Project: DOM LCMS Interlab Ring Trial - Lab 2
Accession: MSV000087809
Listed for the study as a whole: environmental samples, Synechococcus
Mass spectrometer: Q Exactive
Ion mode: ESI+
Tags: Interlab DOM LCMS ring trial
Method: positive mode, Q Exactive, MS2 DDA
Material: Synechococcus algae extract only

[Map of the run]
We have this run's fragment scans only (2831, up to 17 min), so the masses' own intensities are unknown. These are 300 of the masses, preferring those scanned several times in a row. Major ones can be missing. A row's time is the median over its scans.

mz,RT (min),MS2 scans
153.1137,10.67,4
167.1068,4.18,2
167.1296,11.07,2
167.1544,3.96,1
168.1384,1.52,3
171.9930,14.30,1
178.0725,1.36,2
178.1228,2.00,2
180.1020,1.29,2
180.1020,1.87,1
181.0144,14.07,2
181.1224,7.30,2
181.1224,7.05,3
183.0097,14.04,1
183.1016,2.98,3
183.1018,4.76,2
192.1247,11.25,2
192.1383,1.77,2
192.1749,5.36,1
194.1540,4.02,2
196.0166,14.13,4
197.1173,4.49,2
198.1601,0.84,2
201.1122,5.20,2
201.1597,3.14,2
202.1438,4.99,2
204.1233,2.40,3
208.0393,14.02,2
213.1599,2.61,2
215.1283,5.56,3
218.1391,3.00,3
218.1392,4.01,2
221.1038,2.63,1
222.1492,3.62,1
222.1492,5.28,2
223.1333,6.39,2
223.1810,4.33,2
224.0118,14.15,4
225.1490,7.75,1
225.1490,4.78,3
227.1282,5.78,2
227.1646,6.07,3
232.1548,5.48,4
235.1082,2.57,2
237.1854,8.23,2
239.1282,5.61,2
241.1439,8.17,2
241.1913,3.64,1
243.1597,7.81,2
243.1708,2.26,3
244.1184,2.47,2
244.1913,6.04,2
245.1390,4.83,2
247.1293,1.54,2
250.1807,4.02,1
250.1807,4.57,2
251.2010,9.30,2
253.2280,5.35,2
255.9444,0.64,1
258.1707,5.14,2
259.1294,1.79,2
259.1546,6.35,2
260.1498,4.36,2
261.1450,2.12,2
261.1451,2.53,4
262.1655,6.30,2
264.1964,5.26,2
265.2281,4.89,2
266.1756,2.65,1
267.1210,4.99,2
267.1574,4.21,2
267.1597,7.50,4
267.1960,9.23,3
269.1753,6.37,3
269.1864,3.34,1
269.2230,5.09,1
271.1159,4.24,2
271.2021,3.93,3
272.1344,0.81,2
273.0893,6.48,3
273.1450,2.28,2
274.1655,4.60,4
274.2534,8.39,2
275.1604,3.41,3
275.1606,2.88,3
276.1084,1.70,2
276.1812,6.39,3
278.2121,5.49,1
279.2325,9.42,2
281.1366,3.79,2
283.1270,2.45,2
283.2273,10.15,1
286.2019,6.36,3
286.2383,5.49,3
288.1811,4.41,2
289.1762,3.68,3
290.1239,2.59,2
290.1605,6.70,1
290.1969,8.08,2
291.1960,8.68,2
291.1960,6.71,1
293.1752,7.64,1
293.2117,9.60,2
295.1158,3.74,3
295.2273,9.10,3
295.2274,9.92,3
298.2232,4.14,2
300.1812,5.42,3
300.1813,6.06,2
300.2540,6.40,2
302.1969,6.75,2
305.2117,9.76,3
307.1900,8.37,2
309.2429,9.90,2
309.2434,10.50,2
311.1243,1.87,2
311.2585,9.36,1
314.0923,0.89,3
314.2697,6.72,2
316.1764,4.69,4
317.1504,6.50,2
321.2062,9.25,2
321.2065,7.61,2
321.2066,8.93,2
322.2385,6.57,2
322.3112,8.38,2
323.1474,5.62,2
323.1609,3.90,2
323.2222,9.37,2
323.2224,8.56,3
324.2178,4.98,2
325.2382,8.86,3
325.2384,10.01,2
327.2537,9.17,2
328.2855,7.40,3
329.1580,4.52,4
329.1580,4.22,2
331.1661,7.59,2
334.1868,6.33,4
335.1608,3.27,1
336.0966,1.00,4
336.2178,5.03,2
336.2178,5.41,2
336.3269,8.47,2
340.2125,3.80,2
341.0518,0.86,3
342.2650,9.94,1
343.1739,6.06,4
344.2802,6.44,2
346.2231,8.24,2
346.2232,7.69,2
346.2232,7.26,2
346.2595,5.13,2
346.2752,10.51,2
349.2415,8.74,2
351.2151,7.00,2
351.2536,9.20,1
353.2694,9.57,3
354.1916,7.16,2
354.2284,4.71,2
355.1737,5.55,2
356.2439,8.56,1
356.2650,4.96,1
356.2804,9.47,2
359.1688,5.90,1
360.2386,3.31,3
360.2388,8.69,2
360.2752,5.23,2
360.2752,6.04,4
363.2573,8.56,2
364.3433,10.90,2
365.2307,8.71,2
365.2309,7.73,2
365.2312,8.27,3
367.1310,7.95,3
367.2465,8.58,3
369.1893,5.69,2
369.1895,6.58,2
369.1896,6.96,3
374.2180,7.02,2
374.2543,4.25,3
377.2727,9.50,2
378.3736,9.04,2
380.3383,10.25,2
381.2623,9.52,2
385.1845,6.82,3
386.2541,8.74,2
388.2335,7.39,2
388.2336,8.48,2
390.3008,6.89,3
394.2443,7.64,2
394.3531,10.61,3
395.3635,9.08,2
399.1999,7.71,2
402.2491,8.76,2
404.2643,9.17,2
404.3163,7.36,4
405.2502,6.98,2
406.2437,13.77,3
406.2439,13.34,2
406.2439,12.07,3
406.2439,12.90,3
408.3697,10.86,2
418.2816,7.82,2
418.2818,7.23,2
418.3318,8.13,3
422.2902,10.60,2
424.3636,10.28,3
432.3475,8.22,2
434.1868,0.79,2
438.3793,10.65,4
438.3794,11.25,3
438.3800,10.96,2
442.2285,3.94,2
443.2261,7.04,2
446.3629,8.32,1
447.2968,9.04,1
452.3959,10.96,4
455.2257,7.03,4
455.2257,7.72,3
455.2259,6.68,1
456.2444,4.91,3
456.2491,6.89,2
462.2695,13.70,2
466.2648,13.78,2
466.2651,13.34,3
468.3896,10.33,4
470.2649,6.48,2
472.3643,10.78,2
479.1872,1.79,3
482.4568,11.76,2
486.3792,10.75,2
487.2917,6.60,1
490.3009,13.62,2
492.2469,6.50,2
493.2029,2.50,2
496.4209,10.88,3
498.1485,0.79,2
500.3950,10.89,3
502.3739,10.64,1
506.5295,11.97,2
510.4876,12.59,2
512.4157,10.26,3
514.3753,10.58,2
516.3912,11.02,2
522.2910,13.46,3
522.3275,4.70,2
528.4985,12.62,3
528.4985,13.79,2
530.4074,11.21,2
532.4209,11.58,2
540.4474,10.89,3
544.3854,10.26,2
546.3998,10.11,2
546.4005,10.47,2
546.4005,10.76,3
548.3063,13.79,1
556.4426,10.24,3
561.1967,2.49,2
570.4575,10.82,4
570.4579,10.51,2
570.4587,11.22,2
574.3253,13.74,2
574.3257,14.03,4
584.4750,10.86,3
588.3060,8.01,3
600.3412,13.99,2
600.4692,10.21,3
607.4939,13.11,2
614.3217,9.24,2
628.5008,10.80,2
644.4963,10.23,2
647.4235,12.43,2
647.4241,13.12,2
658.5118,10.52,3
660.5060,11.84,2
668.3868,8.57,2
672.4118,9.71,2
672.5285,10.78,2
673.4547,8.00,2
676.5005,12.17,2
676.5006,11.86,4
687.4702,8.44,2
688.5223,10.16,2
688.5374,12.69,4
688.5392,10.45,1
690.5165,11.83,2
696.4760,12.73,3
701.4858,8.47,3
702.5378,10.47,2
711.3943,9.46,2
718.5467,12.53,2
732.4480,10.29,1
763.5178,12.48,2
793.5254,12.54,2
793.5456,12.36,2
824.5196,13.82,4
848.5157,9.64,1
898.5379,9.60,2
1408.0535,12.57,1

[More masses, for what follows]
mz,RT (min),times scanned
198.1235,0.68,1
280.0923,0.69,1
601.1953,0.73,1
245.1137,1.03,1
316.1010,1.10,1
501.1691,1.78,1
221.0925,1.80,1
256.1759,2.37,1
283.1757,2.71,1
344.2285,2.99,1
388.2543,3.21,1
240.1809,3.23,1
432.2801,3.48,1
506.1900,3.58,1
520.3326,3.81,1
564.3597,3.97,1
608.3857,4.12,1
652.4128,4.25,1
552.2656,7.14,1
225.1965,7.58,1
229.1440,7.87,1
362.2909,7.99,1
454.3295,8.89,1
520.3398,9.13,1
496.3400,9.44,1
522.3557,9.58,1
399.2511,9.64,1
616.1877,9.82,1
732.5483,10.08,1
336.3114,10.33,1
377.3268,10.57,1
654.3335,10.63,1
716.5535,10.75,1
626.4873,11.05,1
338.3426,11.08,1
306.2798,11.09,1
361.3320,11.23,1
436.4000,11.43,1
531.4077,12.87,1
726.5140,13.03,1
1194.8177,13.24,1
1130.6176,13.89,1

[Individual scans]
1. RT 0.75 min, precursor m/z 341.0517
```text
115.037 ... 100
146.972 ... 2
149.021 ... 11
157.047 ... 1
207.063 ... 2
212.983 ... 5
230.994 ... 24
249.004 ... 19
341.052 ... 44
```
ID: Likely O=S(=O)(O)CC1OC(OCC(O)CO)C(O)C(O)C1O or a close isomer (C9H18O10S, [M+Na]+). (p = 0.71).
Fragment ions:
- 115.037: C3H8NaO3+
- 249.004: C6H10NaO7S+
- 341.052: precursor

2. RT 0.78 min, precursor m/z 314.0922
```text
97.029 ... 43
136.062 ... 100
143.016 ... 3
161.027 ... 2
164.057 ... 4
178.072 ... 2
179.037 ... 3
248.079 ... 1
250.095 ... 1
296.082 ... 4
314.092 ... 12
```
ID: Neutral formula C11H15N5O4S ([M+H]+); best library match 5'-Deoxy-5'-(methylsulfinyl)adenosine, SMILES CS(=O)CC1OC(n2cnc3c(N)ncnc32)C(O)C1O.
Fragment ions:
- 97.029: C5H5O2+
- 136.062: C5H6N5+ protonated adenine
- 143.016: C6H7O2S+
- 164.057: C6H6N5O+
- 178.072: C7H8N5O+
- 314.092: precursor

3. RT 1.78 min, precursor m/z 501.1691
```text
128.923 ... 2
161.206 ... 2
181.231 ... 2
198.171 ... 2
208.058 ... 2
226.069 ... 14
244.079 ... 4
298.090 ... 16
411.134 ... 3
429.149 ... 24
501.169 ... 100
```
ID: Likely (NAG)(anNAM)-None, CC(=O)NC1C(OC2C3COC(O3)C(NC(C)=O)C2OC(C)C(=O)O)OC(CO)C(O)C1O (C19H30N2O12, [M+Na]+). (p = 0.76).
Possible structures for C19H30N2O12 [M+Na]+ (probability):
- (NAG)(anNAM)-None, CC(=O)NC1C(OC2C3COC(O3)C(NC(C)=O)C2OC(C)C(=O)O)OC(CO)C(O)C1O, p=0.76
- not listed, p=0.24
Fragment ions:
- 208.058: C8H11NNaO4+
- 226.069: C8H13NNaO5+
- 244.079: C8H15NNaO6+
- 298.090: C11H17NNaO7+
- 429.149: C16H26N2NaO10+
- 501.169: precursor

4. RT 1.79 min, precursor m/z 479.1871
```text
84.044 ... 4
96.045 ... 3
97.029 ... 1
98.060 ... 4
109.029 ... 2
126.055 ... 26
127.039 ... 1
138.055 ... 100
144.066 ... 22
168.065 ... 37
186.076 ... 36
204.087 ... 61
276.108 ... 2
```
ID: Elutes with scan 3, and the two masses fit one molecule, C19H30N2O12, as [M+Na]+ there and [M+H]+ here. Going by this scan only: Likely (NAG)(NAM)-None, CC(=O)NC1C(OC2C(CO)OC(O)C(NC(C)=O)C2OC(C)C(=O)O)OC(CO)C(O)C1O or a close isomer (C19H32N2O13, [M+H-H2O]+). (p = 0.82). Class: Organooxygen compounds.
Possible structures (probability):
- (NAG)(NAM)-None, CC(=O)NC1C(OC2C(CO)OC(O)C(NC(C)=O)C2OC(C)C(=O)O)OC(CO)C(O)C1O as [M+H-H2O]+, p=0.48
- (NAG)(anNAM)-None, CC(=O)NC1C(OC2C3COC(O3)C(NC(C)=O)C2OC(C)C(=O)O)OC(CO)C(O)C1O as [M+H]+, p=0.07
- beta-MurNAc-(1->4)-GlcpNAc, CC(=O)NC1C(O)OC(CO)C(OC2OC(CO)C(O)C(OC(C)C(=O)O)C2NC(C)=O)C1O as [M+H-H2O]+, p=0.07
- CC(=O)NC1C(OC(=O)C(C)OC2C(O)C(CO)OC(O)C2NC(C)=O)OC(CO)C(O)C1O as [M+H-H2O]+, p=0.03
- not listed, p=0.35
Fragment ions:
- 98.060: C5H8NO+
- 126.055: C6H8NO2+
- 138.055: C7H8NO2+
- 144.066: C6H10NO3+
- 168.065: C8H10NO3+
- 186.076: C8H12NO4+
- 204.087: C8H14NO5+

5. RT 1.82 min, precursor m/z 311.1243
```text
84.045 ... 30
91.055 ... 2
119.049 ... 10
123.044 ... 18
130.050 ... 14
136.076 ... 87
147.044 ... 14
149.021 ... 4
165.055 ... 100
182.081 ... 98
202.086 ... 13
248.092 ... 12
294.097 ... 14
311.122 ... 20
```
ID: Glutamyltyrosine, C14H18N2O6, [M+H]+, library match (level 2). SMILES NC(CCC(O)=NC(Cc1ccc(O)cc1)C(=O)O)C(=O)O.
Fragment ions:
- 84.045: C4H6NO+
- 119.049: C8H7O+
- 123.044: C7H7O2+
- 130.050: C5H8NO3+
- 136.076: C8H10NO+ tyrosine immonium
- 147.044: C9H7O2+
- 165.055: C9H9O3+ (*C(Cc1ccc(O)cc1)C(=O)O)
- 182.081: C9H12NO3+
- 202.086: C12H12NO2+
- 248.092: C13H14NO4+
- 294.097: C14H16NO6+
- 311.122: precursor

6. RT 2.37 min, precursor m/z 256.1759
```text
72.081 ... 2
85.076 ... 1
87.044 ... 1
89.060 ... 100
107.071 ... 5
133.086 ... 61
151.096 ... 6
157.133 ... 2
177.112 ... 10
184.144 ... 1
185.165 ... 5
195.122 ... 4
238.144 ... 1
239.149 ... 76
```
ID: pentaethylene glycol, OCCOCCOCCOCCOCCO; C10H22O6, [M+NH4]+. No standard was run. (p = 0.91).
Possible structures for C10H22O6 [M+NH4]+ (probability):
- pentaethylene glycol, OCCOCCOCCOCCOCCO, p=0.91
- not listed, p=0.09
Fragment ions:
- 89.060: C4H9O2+ (*CCOCCO)
- 107.071: C4H11O3+ (*OCCOCCO)
- 133.086: C6H13O3+ (*CCOCCOCCO)
- 151.096: C6H15O4+ (*OCCOCCOCCO)
- 177.112: C8H17O4+ (*CCOCCOCCOCCO)
- 195.122: C8H19O5+ (*OCCOCCOCCOCCO)
- 239.149: C10H23O6+

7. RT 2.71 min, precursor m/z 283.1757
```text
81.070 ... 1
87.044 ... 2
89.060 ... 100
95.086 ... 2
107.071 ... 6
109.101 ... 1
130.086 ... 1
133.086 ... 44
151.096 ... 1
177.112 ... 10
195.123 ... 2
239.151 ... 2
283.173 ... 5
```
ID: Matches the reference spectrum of Hexaethylene glycol. Formula C12H26O7, ion [M+H]+, structure C(COCCOCCOCCO)OCCOCCO.
Fragment ions:
- 87.044: C4H7O2+
- 89.060: C4H9O2+ (*CCOCCO)
- 133.086: C6H13O3+ (*CCOCCOCCO)
- 151.096: C6H15O4+ (*OCCOCCOCCO)
- 177.112: C8H17O4+ (*CCOCCOCCOCCO)
- 195.123: C8H19O5+ (*OCCOCCOCCOCCO)
- 283.173: precursor

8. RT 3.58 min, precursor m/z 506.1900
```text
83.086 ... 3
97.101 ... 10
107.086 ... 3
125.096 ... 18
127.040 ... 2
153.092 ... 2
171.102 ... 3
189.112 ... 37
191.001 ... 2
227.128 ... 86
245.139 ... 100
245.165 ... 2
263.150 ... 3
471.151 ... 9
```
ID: A weak lead: SQMG 9:1;O2, C18H32O13S, [M+NH4]+. (p = 0.57).
Fragment ions:
- 97.101: C7H13+
- 189.112: C9H17O4+
- 227.128: C12H19O4+
- 245.139: C12H21O5+

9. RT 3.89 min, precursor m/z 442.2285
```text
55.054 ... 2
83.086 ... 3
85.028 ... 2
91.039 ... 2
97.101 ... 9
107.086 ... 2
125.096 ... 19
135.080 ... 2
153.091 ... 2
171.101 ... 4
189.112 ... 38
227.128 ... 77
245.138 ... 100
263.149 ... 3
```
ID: A weak lead: MGMG 9:1;O2, C18H32O11, [M+NH4]+. (p = 0.78).
Fragment ions:
- 97.101: C7H13+
- 171.101: C9H15O3+
- 189.112: C9H17O4+
- 227.128: C12H19O4+
- 245.138: C12H21O5+

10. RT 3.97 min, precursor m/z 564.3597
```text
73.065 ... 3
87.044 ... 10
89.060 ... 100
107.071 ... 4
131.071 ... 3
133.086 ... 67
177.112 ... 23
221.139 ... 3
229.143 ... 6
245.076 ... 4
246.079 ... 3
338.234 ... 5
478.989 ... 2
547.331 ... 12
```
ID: Level 3: C24H50O13 | [M+NH4]+ | dodecaethylene glycol or isomer | OCCOCCOCCOCCOCCOCCOCCOCCOCCOCCOCCOCCO.
Fragment ions:
- 73.065: C4H9O+
- 87.044: C4H7O2+
- 89.060: C4H9O2+
- 131.071: C6H11O3+
- 133.086: C6H13O3+
- 177.112: C8H17O4+
- 221.139: C10H21O5+
- 547.331: C24H51O13+

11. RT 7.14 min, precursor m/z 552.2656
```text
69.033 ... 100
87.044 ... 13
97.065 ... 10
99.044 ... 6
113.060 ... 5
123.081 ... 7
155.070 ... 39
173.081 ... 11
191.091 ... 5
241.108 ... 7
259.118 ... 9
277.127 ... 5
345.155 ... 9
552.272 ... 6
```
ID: Likely CC(O)CC(=O)OC(C)CC(=O)OC(C)CC(=O)OC(C)CC(=O)OC(C)CC(=O)OC(C)CC(=O)O (C24H38O13, [M+NH4]+). (p = 0.77). Class: Carboxylic acids and derivatives.
Possible structures for C24H38O13 [M+NH4]+ (probability):
- CC(O)CC(=O)OC(C)CC(=O)OC(C)CC(=O)OC(C)CC(=O)OC(C)CC(=O)OC(C)CC(=O)O, p=0.77
- not listed, p=0.23
Fragment ions:
- 69.033: C4H5O+
- 87.044: C4H7O2+
- 97.065: C6H9O+
- 99.044: C5H7O2+
- 113.060: C6H9O2+
- 155.070: C8H11O3+
- 173.081: C8H13O4+
- 191.091: C8H15O5+
- 241.108: C12H17O5+
- 259.118: C12H19O6+
- 345.155: C16H25O8+
- 552.272: precursor

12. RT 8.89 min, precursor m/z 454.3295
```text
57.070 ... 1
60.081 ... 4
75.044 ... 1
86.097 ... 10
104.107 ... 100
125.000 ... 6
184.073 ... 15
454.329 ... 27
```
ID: Probably LPC O-14:0, C22H48NO6P, as [M+H]+. (p = 0.81).
Fragment ions:
- 86.097: C5H12N+
- 104.107: C5H14NO+
- 125.000: C2H6O4P+
- 184.073: C5H15NO4P+
- 454.329: precursor

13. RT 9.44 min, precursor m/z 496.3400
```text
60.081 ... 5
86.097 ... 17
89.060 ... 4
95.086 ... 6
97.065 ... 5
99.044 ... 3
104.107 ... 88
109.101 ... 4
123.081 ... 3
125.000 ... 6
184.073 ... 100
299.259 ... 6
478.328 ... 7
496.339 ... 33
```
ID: Fragments are those of a lysophosphatidylcholine. Mass fits LPC 16:0, C24H50NO7P, as [M+H]+.
Fragment ions:
- 60.081: C3H10N+
- 86.097: C5H12N+
- 95.086: C7H11+
- 97.065: C6H9O+
- 104.107: C5H14NO+
- 109.101: C8H13+
- 125.000: C2H6O4P+
- 184.073: C5H15NO4P+
- 299.259: C18H35O3+
- 496.339: precursor

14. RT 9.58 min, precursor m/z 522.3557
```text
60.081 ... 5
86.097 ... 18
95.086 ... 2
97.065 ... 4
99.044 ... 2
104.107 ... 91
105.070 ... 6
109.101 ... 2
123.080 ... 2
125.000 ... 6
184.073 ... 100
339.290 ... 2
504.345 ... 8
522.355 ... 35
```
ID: [M+H]+ of LPC 18:1, C26H52NO7P (rule-based lipid annotation).
Fragment ions:
- 60.081: C3H10N+
- 86.097: C5H12N+
- 104.107: C5H14NO+
- 105.070: C8H9+
- 125.000: C2H6O4P+
- 184.073: C5H15NO4P+
- 504.345: C26H51NO6P+
- 522.355: precursor

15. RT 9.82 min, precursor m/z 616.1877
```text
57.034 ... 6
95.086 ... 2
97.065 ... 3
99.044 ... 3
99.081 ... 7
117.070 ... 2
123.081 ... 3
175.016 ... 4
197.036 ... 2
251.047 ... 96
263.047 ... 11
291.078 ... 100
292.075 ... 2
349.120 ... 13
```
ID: Tentatively CC(COP(=O)(Oc1ccccc1)Oc1ccccc1)OC(C)COP(=O)(Oc1ccccc1)Oc1ccccc1 or a related isomer (C30H32O9P2, [M+NH4]+). (p = 0.50). Class: Organic phosphoric acids and derivatives.
Possible structures for C30H32O9P2 [M+NH4]+ (probability):
- CC(COP(=O)(Oc1ccccc1)Oc1ccccc1)OC(C)COP(=O)(Oc1ccccc1)Oc1ccccc1, p=0.11
- O=P(OCCCOCCCOP(=O)(Oc1ccccc1)Oc1ccccc1)(Oc1ccccc1)Oc1ccccc1 (in silico), p=0.08
- CC(COCC(C)OP(=O)(Oc1ccccc1)Oc1ccccc1)OP(=O)(Oc1ccccc1)Oc1ccccc1 (in silico), p=0.07
- not listed, p=0.74
Fragment ions:
- 57.034: C3H5O+
- 99.081: C6H11O+
- 175.016: C6H8O4P+
- 251.047: C12H12O4P+
- 263.047: C13H12O4P+
- 291.078: C15H16O4P+
- 349.120: C18H22O5P+

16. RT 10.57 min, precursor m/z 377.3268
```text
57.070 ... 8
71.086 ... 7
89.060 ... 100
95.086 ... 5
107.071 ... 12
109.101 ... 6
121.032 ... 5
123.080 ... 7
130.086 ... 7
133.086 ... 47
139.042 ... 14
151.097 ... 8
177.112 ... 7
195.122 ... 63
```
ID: Tentatively 2-[2-[2-(2-tridecoxyethoxy)ethoxy]ethoxy]ethanol, CCCCCCCCCCCCCOCCOCCOCCOCCO or a related isomer (C21H44O5, [M+H]+). (p = 0.59).
Fragment ions:
- 57.070: C4H9+
- 71.086: C5H11+
- 95.086: C7H11+
- 107.071: C4H11O3+
- 109.101: C8H13+
- 151.097: C6H15O4+
- 195.122: C8H19O5+

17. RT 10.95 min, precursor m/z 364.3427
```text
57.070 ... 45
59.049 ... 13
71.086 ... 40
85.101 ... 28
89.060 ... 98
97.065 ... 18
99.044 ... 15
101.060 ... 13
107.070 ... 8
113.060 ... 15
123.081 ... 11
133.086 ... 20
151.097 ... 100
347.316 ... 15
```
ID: Tentatively 2-[2-(2-tetradecoxyethoxy)ethoxy]ethanol, CCCCCCCCCCCCCCOCCOCCOCCO or a related isomer (C20H42O4, [M+NH4]+). (p = 0.60). Class: Organooxygen compounds.
Fragment ions:
- 57.070: C4H9+
- 59.049: C3H7O+
- 71.086: C5H11+
- 85.101: C6H13+
- 97.065: C6H9O+
- 99.044: C5H7O2+
- 101.060: C5H9O2+
- 107.070: C4H11O3+
- 113.060: C6H9O2+
- 151.097: C6H15O4+
- 347.316: C20H43O4+

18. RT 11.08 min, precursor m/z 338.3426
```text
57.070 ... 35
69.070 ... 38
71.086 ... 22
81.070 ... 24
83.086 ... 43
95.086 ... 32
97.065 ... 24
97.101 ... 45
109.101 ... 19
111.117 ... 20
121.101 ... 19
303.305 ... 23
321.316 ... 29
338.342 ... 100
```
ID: Lipid FA 22:1 amide (C22H43NO, [M+H]+), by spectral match.
Fragment ions:
- 57.070: C4H9+
- 69.070: C5H9+
- 71.086: C5H11+
- 81.070: C6H9+
- 83.086: C6H11+
- 95.086: C7H11+
- 97.065: C6H9O+
- 97.101: C7H13+
- 109.101: C8H13+
- 111.117: C8H15+
- 303.305: C22H39+
- 321.316: C22H41O+
- 338.342: precursor

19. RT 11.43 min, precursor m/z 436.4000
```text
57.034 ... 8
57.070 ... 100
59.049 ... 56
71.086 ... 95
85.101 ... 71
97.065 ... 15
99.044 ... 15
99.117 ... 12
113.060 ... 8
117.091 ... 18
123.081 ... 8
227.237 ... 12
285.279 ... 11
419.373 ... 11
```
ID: Tentatively CCCCCCCCCCCCOCC(C)OCC(C)OCC(C)OCC(C)O or a related isomer (C24H50O5, [M+NH4]+). (p = 0.54).
Fragment ions:
- 57.034: C3H5O+
- 57.070: C4H9+
- 59.049: C3H7O+
- 71.086: C5H11+
- 85.101: C6H13+
- 97.065: C6H9O+
- 99.044: C5H7O2+
- 99.117: C7H15+
- 113.060: C6H9O2+
- 117.091: C6H13O2+
- 227.237: C15H31O+
- 419.373: C24H51O5+

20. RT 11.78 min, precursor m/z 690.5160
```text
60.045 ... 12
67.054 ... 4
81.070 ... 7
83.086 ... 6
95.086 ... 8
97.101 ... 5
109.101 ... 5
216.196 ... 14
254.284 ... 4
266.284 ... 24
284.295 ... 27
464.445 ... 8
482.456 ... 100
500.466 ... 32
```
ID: Probably HexCer 31:1;O4, C37H71NO10, as [M+H]+. (p = 0.80).
Fragment ions:
- 60.045: C2H6NO+
- 67.054: C5H7+
- 81.070: C6H9+
- 83.086: C6H11+
- 95.086: C7H11+
- 97.101: C7H13+
- 109.101: C8H13+
- 216.196: C12H26NO2+
- 266.284: C18H36N+
- 284.295: C18H38NO+
- 464.445: C30H58NO2+
- 482.456: C30H60NO3+
- 500.466: C30H62NO4+

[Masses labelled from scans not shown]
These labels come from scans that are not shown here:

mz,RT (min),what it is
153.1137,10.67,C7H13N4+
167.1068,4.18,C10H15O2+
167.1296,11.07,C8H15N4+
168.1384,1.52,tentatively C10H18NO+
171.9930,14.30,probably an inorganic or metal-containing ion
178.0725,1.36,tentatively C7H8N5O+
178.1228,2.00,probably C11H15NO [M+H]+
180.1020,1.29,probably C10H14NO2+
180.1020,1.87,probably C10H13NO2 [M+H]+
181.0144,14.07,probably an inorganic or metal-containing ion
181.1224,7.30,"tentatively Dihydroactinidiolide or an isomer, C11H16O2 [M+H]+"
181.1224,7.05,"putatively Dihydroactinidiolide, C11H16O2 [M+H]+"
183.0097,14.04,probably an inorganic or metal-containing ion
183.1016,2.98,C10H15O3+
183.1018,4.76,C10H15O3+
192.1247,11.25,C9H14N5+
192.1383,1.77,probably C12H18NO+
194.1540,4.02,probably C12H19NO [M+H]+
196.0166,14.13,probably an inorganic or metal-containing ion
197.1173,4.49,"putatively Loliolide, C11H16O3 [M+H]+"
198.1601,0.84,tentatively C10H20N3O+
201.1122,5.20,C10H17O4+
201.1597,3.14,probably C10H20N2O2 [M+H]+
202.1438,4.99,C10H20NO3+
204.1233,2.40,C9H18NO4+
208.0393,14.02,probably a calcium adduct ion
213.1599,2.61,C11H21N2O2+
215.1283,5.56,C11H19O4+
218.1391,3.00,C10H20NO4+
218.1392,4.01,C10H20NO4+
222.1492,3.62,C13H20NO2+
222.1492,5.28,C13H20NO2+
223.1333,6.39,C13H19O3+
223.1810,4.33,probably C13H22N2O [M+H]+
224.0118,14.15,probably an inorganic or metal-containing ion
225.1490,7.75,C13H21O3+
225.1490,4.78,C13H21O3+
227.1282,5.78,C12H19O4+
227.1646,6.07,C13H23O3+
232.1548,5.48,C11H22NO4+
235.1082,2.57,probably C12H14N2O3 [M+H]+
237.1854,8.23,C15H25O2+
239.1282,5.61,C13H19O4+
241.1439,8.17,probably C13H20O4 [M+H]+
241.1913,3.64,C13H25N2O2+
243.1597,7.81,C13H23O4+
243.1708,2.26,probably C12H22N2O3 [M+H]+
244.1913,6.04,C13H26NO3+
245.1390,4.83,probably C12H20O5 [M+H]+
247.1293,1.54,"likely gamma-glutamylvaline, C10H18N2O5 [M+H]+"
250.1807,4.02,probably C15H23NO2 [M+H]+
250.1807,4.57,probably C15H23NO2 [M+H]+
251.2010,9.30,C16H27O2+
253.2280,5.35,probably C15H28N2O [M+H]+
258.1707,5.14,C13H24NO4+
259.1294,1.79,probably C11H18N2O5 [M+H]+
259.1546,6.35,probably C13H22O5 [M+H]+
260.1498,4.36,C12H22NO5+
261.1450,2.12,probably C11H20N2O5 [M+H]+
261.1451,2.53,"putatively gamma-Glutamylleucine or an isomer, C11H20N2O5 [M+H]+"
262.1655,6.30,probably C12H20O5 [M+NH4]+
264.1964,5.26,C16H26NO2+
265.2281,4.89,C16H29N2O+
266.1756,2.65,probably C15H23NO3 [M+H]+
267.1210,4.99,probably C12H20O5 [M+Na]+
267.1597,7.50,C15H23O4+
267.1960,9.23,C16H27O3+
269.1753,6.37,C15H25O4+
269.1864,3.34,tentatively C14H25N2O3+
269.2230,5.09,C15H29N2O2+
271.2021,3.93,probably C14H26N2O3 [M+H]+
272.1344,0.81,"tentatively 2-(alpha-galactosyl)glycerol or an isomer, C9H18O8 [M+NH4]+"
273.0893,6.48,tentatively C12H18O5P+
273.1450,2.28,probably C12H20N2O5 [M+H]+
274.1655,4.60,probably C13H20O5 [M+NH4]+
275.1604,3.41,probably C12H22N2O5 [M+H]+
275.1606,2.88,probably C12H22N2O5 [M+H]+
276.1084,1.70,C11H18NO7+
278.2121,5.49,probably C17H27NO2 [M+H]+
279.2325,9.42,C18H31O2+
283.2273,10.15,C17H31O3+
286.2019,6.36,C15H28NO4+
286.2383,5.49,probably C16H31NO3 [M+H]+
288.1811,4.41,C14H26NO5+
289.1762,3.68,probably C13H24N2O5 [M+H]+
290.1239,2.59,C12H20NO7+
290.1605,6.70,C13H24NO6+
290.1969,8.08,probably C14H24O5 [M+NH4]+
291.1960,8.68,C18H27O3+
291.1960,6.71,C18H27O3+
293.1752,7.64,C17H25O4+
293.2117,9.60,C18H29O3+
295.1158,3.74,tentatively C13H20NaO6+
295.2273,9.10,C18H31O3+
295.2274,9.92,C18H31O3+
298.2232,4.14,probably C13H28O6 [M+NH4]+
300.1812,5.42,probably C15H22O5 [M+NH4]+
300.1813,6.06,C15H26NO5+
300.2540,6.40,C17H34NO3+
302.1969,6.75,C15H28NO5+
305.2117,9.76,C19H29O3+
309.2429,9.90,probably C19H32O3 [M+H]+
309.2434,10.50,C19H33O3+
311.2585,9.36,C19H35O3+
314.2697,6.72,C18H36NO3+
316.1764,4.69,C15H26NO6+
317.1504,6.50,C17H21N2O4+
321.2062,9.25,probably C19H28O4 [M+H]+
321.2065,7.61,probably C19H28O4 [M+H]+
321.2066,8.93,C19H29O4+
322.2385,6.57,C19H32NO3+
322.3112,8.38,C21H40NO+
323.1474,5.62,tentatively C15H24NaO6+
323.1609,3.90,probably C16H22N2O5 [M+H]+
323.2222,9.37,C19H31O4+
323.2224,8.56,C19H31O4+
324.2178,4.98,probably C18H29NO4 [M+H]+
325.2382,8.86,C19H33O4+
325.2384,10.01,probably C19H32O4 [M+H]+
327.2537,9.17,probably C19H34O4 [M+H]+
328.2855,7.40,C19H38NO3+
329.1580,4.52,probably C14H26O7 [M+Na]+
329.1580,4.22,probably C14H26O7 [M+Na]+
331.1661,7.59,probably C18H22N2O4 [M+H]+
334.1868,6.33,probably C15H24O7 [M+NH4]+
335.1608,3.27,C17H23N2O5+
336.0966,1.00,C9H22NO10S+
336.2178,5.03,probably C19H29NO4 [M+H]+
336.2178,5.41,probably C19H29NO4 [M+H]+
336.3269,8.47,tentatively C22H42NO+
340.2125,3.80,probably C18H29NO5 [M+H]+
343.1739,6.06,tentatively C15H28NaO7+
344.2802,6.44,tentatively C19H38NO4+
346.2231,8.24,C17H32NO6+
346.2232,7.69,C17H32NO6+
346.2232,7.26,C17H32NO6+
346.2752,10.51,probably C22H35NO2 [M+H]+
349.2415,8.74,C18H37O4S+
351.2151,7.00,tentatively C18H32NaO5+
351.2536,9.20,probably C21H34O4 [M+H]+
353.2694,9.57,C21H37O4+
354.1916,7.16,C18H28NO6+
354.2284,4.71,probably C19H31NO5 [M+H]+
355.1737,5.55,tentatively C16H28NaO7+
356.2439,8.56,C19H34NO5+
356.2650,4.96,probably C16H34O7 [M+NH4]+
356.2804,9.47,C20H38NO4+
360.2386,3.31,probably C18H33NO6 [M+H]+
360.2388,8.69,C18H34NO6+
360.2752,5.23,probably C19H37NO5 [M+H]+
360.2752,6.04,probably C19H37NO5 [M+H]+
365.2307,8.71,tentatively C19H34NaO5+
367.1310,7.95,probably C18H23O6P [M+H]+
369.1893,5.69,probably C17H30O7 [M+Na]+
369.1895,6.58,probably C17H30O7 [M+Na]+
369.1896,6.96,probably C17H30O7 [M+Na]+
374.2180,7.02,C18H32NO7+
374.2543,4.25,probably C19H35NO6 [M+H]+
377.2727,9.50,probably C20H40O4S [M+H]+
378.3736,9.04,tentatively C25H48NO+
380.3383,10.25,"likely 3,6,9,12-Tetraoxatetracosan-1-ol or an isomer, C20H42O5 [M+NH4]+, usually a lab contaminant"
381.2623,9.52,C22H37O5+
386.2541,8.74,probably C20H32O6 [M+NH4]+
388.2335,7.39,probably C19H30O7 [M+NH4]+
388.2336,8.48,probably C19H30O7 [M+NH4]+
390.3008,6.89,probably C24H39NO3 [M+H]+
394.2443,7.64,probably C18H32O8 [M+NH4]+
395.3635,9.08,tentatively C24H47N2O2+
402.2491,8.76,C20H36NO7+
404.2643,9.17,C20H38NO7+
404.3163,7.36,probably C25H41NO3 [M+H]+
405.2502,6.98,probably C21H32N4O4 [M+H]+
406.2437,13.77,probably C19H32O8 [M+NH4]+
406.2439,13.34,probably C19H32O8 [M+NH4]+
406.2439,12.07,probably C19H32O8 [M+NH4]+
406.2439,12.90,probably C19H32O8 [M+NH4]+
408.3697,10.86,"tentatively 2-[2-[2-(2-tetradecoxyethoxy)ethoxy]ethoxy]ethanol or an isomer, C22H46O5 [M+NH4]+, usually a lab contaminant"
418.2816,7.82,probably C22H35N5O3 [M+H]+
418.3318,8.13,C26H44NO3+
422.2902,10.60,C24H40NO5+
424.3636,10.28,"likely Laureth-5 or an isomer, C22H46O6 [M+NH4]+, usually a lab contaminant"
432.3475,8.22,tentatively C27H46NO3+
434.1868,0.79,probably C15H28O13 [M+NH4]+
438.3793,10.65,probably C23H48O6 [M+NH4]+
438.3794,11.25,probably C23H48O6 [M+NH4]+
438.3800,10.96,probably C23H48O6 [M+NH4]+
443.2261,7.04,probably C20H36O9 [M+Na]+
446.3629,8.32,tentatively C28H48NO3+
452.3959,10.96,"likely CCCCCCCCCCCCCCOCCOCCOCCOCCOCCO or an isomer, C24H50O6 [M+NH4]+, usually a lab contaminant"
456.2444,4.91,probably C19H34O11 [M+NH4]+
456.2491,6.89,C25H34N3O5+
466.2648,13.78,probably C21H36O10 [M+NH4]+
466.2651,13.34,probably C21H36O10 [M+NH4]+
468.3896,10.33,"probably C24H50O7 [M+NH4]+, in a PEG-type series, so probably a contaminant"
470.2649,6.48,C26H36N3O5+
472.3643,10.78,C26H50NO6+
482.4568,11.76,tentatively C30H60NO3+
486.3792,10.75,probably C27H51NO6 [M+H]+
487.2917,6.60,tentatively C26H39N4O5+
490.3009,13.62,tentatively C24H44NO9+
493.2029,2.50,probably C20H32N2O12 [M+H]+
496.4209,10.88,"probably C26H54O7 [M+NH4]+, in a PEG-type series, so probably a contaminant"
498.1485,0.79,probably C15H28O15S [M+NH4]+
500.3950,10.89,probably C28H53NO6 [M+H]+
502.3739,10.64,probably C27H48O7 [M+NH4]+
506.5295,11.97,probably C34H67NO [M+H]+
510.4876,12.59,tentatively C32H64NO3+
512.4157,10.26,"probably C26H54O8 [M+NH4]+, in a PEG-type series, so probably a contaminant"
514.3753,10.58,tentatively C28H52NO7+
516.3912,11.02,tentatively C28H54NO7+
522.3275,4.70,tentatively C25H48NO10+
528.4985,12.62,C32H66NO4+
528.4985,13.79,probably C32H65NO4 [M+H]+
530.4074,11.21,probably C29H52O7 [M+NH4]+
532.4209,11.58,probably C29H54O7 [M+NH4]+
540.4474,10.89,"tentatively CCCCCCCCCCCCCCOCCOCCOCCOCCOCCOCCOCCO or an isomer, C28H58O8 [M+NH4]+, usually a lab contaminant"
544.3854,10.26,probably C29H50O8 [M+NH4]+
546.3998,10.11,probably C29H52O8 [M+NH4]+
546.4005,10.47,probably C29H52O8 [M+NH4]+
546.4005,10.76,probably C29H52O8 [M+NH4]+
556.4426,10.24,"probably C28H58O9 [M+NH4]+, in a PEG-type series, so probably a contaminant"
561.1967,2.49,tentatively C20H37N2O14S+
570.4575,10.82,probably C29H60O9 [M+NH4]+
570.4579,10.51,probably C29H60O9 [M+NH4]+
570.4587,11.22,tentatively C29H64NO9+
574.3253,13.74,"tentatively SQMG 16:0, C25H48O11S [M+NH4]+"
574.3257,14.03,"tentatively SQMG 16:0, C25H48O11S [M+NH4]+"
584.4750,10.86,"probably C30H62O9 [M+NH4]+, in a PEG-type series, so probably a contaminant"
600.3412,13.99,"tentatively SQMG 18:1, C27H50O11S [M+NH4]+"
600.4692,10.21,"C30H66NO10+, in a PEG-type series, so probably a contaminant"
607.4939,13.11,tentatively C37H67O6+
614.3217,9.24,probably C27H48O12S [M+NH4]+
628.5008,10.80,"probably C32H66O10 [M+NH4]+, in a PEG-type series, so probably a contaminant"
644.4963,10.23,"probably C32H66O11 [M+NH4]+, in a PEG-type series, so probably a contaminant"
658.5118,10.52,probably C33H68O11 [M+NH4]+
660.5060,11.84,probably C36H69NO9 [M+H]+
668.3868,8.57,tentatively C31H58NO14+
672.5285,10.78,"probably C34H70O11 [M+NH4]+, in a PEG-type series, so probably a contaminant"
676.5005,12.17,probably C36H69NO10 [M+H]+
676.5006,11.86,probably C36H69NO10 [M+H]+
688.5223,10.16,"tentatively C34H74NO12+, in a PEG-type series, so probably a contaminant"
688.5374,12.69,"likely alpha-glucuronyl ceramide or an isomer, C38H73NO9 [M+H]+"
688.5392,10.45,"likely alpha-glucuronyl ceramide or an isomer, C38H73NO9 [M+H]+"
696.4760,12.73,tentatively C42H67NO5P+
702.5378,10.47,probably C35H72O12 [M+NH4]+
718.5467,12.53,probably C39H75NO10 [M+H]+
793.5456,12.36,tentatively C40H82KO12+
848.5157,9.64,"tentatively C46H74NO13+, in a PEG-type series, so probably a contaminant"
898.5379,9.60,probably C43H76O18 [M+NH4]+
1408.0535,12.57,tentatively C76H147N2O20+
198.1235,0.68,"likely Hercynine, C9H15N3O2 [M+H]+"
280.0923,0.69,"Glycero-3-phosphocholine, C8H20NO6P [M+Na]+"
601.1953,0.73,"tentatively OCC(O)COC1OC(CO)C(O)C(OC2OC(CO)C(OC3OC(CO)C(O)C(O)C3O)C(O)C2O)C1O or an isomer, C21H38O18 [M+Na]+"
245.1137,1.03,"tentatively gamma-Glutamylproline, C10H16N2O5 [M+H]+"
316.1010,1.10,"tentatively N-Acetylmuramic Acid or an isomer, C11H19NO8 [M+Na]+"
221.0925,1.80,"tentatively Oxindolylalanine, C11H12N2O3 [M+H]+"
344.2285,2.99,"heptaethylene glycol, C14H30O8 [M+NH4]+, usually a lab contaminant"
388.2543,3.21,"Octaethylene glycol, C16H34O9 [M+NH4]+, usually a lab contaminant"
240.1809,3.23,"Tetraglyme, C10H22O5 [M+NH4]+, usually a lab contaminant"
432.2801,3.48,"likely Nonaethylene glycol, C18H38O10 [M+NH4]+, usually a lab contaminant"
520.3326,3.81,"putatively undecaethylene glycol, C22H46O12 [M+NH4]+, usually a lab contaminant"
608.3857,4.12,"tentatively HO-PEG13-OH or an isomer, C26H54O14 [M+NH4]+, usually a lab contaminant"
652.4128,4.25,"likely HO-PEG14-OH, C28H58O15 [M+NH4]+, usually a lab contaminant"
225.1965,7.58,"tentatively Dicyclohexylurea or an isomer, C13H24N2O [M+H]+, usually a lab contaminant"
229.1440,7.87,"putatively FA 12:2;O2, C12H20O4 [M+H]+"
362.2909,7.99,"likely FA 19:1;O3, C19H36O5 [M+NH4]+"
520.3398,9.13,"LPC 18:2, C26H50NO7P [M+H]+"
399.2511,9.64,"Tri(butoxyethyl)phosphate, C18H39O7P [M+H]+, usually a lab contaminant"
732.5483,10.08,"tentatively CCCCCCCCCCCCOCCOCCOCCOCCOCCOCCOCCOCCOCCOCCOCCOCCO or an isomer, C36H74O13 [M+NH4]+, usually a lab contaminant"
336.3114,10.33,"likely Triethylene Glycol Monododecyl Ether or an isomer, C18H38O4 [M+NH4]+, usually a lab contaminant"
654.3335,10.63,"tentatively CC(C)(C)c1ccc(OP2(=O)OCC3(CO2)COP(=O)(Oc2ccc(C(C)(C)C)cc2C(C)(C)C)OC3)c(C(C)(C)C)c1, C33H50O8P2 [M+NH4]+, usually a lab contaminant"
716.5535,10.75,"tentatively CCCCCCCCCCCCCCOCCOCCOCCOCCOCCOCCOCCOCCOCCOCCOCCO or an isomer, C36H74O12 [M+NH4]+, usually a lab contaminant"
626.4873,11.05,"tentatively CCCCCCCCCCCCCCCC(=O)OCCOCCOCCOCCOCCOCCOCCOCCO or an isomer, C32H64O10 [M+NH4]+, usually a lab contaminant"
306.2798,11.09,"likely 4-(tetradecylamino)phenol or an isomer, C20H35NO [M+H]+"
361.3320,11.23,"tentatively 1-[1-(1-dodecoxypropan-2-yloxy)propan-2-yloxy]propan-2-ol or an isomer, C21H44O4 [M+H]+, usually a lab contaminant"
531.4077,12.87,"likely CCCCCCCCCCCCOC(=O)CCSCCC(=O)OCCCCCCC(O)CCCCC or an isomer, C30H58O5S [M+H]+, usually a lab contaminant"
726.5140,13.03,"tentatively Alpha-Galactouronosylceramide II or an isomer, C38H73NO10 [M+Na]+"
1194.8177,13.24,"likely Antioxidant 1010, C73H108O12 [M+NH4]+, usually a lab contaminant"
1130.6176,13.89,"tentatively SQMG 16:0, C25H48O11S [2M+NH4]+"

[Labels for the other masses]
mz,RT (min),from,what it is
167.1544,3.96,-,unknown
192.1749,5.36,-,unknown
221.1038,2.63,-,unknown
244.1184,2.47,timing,probably [M+H-NH3]+ of the molecule that gives 261.1451 (putatively gamma-Glutamylleucine or an isomer)
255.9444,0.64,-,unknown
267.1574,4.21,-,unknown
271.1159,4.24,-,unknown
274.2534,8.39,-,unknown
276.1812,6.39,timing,probably [M+NH4]+ of the molecule that gives 259.1546 (C13H22O5)
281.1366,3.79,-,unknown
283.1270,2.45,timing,probably [M+Na]+ of the molecule that gives 261.1451 (putatively gamma-Glutamylleucine or an isomer)
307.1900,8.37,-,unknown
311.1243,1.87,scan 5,"putatively Glutamyltyrosine, C14H18N2O6 [M+H]+"
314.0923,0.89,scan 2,"putatively 5'-Deoxy-5'-(methylsulfinyl)adenosine, C11H15N5O4S [M+H]+"
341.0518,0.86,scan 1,"likely O=S(=O)(O)CC1OC(OCC(O)CO)C(O)C(O)C1O or an isomer, C9H18O10S [M+Na]+"
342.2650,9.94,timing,probably [M+NH4]+ of the molecule that gives 325.2384 (C19H32O4)
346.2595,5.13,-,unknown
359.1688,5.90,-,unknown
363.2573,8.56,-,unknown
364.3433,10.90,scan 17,"tentatively 2-[2-(2-tetradecoxyethoxy)ethoxy]ethanol or an isomer, C20H42O4 [M+NH4]+, usually a lab contaminant"
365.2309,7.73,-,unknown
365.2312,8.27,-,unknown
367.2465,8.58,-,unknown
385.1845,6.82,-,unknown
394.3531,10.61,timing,"probably [M+NH4]+ of the molecule that gives 377.3268 (C21H44O5), usually a lab contaminant"
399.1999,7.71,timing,probably [M+Na]+ of the molecule that gives 394.2443 (C18H32O8)
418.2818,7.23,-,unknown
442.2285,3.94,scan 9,"tentatively MGMG 9:1;O2, C18H32O11 [M+NH4]+"
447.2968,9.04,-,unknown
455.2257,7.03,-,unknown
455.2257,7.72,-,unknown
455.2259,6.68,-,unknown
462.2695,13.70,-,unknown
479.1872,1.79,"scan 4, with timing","likely (NAG)(NAM)-None or an isomer, C19H32N2O13 [M+H-H2O]+, though it may just be [M+H]+ of the molecule that gives 501.1691 (likely (NAG)(anNAM)-None)"
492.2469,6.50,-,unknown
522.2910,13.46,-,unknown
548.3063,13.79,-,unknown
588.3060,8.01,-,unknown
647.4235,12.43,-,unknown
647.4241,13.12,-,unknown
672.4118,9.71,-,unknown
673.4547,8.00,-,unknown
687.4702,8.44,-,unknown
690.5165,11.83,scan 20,"likely HexCer 31:1;O4, C37H71NO10 [M+H]+"
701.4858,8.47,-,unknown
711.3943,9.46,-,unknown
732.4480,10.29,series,"probably a PEG-type polymer or detergent, one of a series 44.026 Da apart in neutral mass"
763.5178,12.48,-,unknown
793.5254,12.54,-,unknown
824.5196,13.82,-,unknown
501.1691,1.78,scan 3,"likely (NAG)(anNAM)-None, C19H30N2O12 [M+Na]+"
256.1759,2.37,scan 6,"pentaethylene glycol, C10H22O6 [M+NH4]+, usually a lab contaminant"
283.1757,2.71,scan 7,"putatively Hexaethylene glycol, C12H26O7 [M+H]+, usually a lab contaminant"
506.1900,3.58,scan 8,"tentatively SQMG 9:1;O2, C18H32O13S [M+NH4]+"
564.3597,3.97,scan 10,"tentatively dodecaethylene glycol or an isomer, C24H50O13 [M+NH4]+, usually a lab contaminant"
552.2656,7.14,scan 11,"likely CC(O)CC(=O)OC(C)CC(=O)OC(C)CC(=O)OC(C)CC(=O)OC(C)CC(=O)OC(C)CC(=O)O, C24H38O13 [M+NH4]+, usually a lab contaminant"
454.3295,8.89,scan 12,"likely LPC O-14:0, C22H48NO6P [M+H]+"
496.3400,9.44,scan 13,"LPC 16:0, C24H50NO7P [M+H]+"
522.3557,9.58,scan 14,"LPC 18:1, C26H52NO7P [M+H]+"
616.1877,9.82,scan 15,"tentatively CC(COP(=O)(Oc1ccccc1)Oc1ccccc1)OC(C)COP(=O)(Oc1ccccc1)Oc1ccccc1 or an isomer, C30H32O9P2 [M+NH4]+, usually a lab contaminant"
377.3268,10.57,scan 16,"tentatively 2-[2-[2-(2-tridecoxyethoxy)ethoxy]ethoxy]ethanol or an isomer, C21H44O5 [M+H]+, usually a lab contaminant"
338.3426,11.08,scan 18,"putatively FA 22:1 amide, C22H43NO [M+H]+, usually a lab contaminant"
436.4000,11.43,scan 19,"tentatively CCCCCCCCCCCCOCC(C)OCC(C)OCC(C)OCC(C)O or an isomer, C24H50O5 [M+NH4]+, usually a lab contaminant"

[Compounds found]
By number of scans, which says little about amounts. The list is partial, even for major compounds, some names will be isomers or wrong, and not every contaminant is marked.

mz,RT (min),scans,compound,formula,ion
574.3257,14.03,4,tentatively SQMG 16:0,C25H48O11S,[M+NH4]+
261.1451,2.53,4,putatively gamma-Glutamylleucine or an isomer,C11H20N2O5,[M+H]+
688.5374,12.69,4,likely alpha-glucuronyl ceramide or an isomer,C38H73NO9,[M+H]+
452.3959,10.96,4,"likely CCCCCCCCCCCCCCOCCOCCOCCOCCOCCO or an isomer, usually a lab contaminant",C24H50O6,[M+NH4]+
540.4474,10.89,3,"tentatively CCCCCCCCCCCCCCOCCOCCOCCOCCOCCOCCOCCO or an isomer, usually a lab contaminant",C28H58O8,[M+NH4]+
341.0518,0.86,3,likely O=S(=O)(O)CC1OC(OCC(O)CO)C(O)C(O)C1O or an isomer,C9H18O10S,[M+Na]+
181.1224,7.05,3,putatively Dihydroactinidiolide,C11H16O2,[M+H]+
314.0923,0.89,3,putatively 5'-Deoxy-5'-(methylsulfinyl)adenosine,C11H15N5O4S,[M+H]+
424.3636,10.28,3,"likely Laureth-5 or an isomer, usually a lab contaminant",C22H46O6,[M+NH4]+
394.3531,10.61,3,"tentatively 2-[2-[2-(2-tridecoxyethoxy)ethoxy]ethoxy]ethanol or an isomer, usually a lab contaminant",C21H44O5,probably [M+NH4]+
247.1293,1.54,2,likely gamma-glutamylvaline,C10H18N2O5,[M+H]+
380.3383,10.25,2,"likely 3,6,9,12-Tetraoxatetracosan-1-ol or an isomer, usually a lab contaminant",C20H42O5,[M+NH4]+
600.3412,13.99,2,tentatively SQMG 18:1,C27H50O11S,[M+NH4]+
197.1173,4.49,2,putatively Loliolide,C11H16O3,[M+H]+
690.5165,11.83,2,likely HexCer 31:1;O4,C37H71NO10,[M+H]+
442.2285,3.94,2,tentatively MGMG 9:1;O2,C18H32O11,[M+NH4]+
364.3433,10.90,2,"tentatively 2-[2-(2-tetradecoxyethoxy)ethoxy]ethanol or an isomer, usually a lab contaminant",C20H42O4,[M+NH4]+
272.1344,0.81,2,tentatively 2-(alpha-galactosyl)glycerol or an isomer,C9H18O8,[M+NH4]+
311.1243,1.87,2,putatively Glutamyltyrosine,C14H18N2O6,[M+H]+
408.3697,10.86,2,"tentatively 2-[2-[2-(2-tetradecoxyethoxy)ethoxy]ethoxy]ethanol or an isomer, usually a lab contaminant",C22H46O5,[M+NH4]+
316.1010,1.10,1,tentatively N-Acetylmuramic Acid or an isomer,C11H19NO8,[M+Na]+
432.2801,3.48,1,"likely Nonaethylene glycol, usually a lab contaminant",C18H38O10,[M+NH4]+
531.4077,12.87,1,"likely CCCCCCCCCCCCOC(=O)CCSCCC(=O)OCCCCCCC(O)CCCCC or an isomer, usually a lab contaminant",C30H58O5S,[M+H]+
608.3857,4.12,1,"tentatively HO-PEG13-OH or an isomer, usually a lab contaminant",C26H54O14,[M+NH4]+
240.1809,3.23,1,"Tetraglyme, usually a lab contaminant",C10H22O5,[M+NH4]+
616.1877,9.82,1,"tentatively CC(COP(=O)(Oc1ccccc1)Oc1ccccc1)OC(C)COP(=O)(Oc1ccccc1)Oc1ccccc1 or an isomer, usually a lab contaminant",C30H32O9P2,[M+NH4]+
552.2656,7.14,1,"likely CC(O)CC(=O)OC(C)CC(=O)OC(C)CC(=O)OC(C)CC(=O)OC(C)CC(=O)OC(C)CC(=O)O, usually a lab contaminant",C24H38O13,[M+NH4]+
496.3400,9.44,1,LPC 16:0,C24H50NO7P,[M+H]+
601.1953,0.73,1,tentatively OCC(O)COC1OC(CO)C(O)C(OC2OC(CO)C(OC3OC(CO)C(O)C(O)C3O)C(O)C2O)C1O or an isomer,C21H38O18,[M+Na]+
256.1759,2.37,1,"pentaethylene glycol, usually a lab contaminant",C10H22O6,[M+NH4]+
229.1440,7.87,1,putatively FA 12:2;O2,C12H20O4,[M+H]+
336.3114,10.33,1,"likely Triethylene Glycol Monododecyl Ether or an isomer, usually a lab contaminant",C18H38O4,[M+NH4]+
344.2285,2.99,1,"heptaethylene glycol, usually a lab contaminant",C14H30O8,[M+NH4]+
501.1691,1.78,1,likely (NAG)(anNAM)-None,C19H30N2O12,[M+Na]+
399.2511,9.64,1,"Tri(butoxyethyl)phosphate, usually a lab contaminant",C18H39O7P,[M+H]+
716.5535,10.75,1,"tentatively CCCCCCCCCCCCCCOCCOCCOCCOCCOCCOCCOCCOCCOCCOCCOCCO or an isomer, usually a lab contaminant",C36H74O12,[M+NH4]+
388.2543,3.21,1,"Octaethylene glycol, usually a lab contaminant",C16H34O9,[M+NH4]+
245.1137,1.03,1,tentatively gamma-Glutamylproline,C10H16N2O5,[M+H]+
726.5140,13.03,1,tentatively Alpha-Galactouronosylceramide II or an isomer,C38H73NO10,[M+Na]+
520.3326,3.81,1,"putatively undecaethylene glycol, usually a lab contaminant",C22H46O12,[M+NH4]+
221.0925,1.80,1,tentatively Oxindolylalanine,C11H12N2O3,[M+H]+
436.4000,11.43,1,"tentatively CCCCCCCCCCCCOCC(C)OCC(C)OCC(C)OCC(C)O or an isomer, usually a lab contaminant",C24H50O5,[M+NH4]+
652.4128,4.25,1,"likely HO-PEG14-OH, usually a lab contaminant",C28H58O15,[M+NH4]+
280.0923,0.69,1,Glycero-3-phosphocholine,C8H20NO6P,[M+Na]+
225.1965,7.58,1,"tentatively Dicyclohexylurea or an isomer, usually a lab contaminant",C13H24N2O,[M+H]+
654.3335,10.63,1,"tentatively CC(C)(C)c1ccc(OP2(=O)OCC3(CO2)COP(=O)(Oc2ccc(C(C)(C)C)cc2C(C)(C)C)OC3)c(C(C)(C)C)c1, usually a lab contaminant",C33H50O8P2,[M+NH4]+
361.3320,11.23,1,"tentatively 1-[1-(1-dodecoxypropan-2-yloxy)propan-2-yloxy]propan-2-ol or an isomer, usually a lab contaminant",C21H44O4,[M+H]+
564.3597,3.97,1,"tentatively dodecaethylene glycol or an isomer, usually a lab contaminant",C24H50O13,[M+NH4]+
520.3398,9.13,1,LPC 18:2,C26H50NO7P,[M+H]+
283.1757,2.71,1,"putatively Hexaethylene glycol, usually a lab contaminant",C12H26O7,[M+H]+
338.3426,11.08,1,"putatively FA 22:1 amide, usually a lab contaminant",C22H43NO,[M+H]+
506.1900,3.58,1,tentatively SQMG 9:1;O2,C18H32O13S,[M+NH4]+
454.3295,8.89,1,likely LPC O-14:0,C22H48NO6P,[M+H]+
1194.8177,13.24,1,"likely Antioxidant 1010, usually a lab contaminant",C73H108O12,[M+NH4]+
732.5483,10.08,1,"tentatively CCCCCCCCCCCCOCCOCCOCCOCCOCCOCCOCCOCCOCCOCCOCCOCCO or an isomer, usually a lab contaminant",C36H74O13,[M+NH4]+
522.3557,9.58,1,LPC 18:1,C26H52NO7P,[M+H]+
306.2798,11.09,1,likely 4-(tetradecylamino)phenol or an isomer,C20H35NO,[M+H]+
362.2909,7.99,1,likely FA 19:1;O3,C19H36O5,[M+NH4]+
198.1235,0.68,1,likely Hercynine,C9H15N3O2,[M+H]+
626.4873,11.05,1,"tentatively CCCCCCCCCCCCCCCC(=O)OCCOCCOCCOCCOCCOCCOCCOCCO or an isomer, usually a lab contaminant",C32H64O10,[M+NH4]+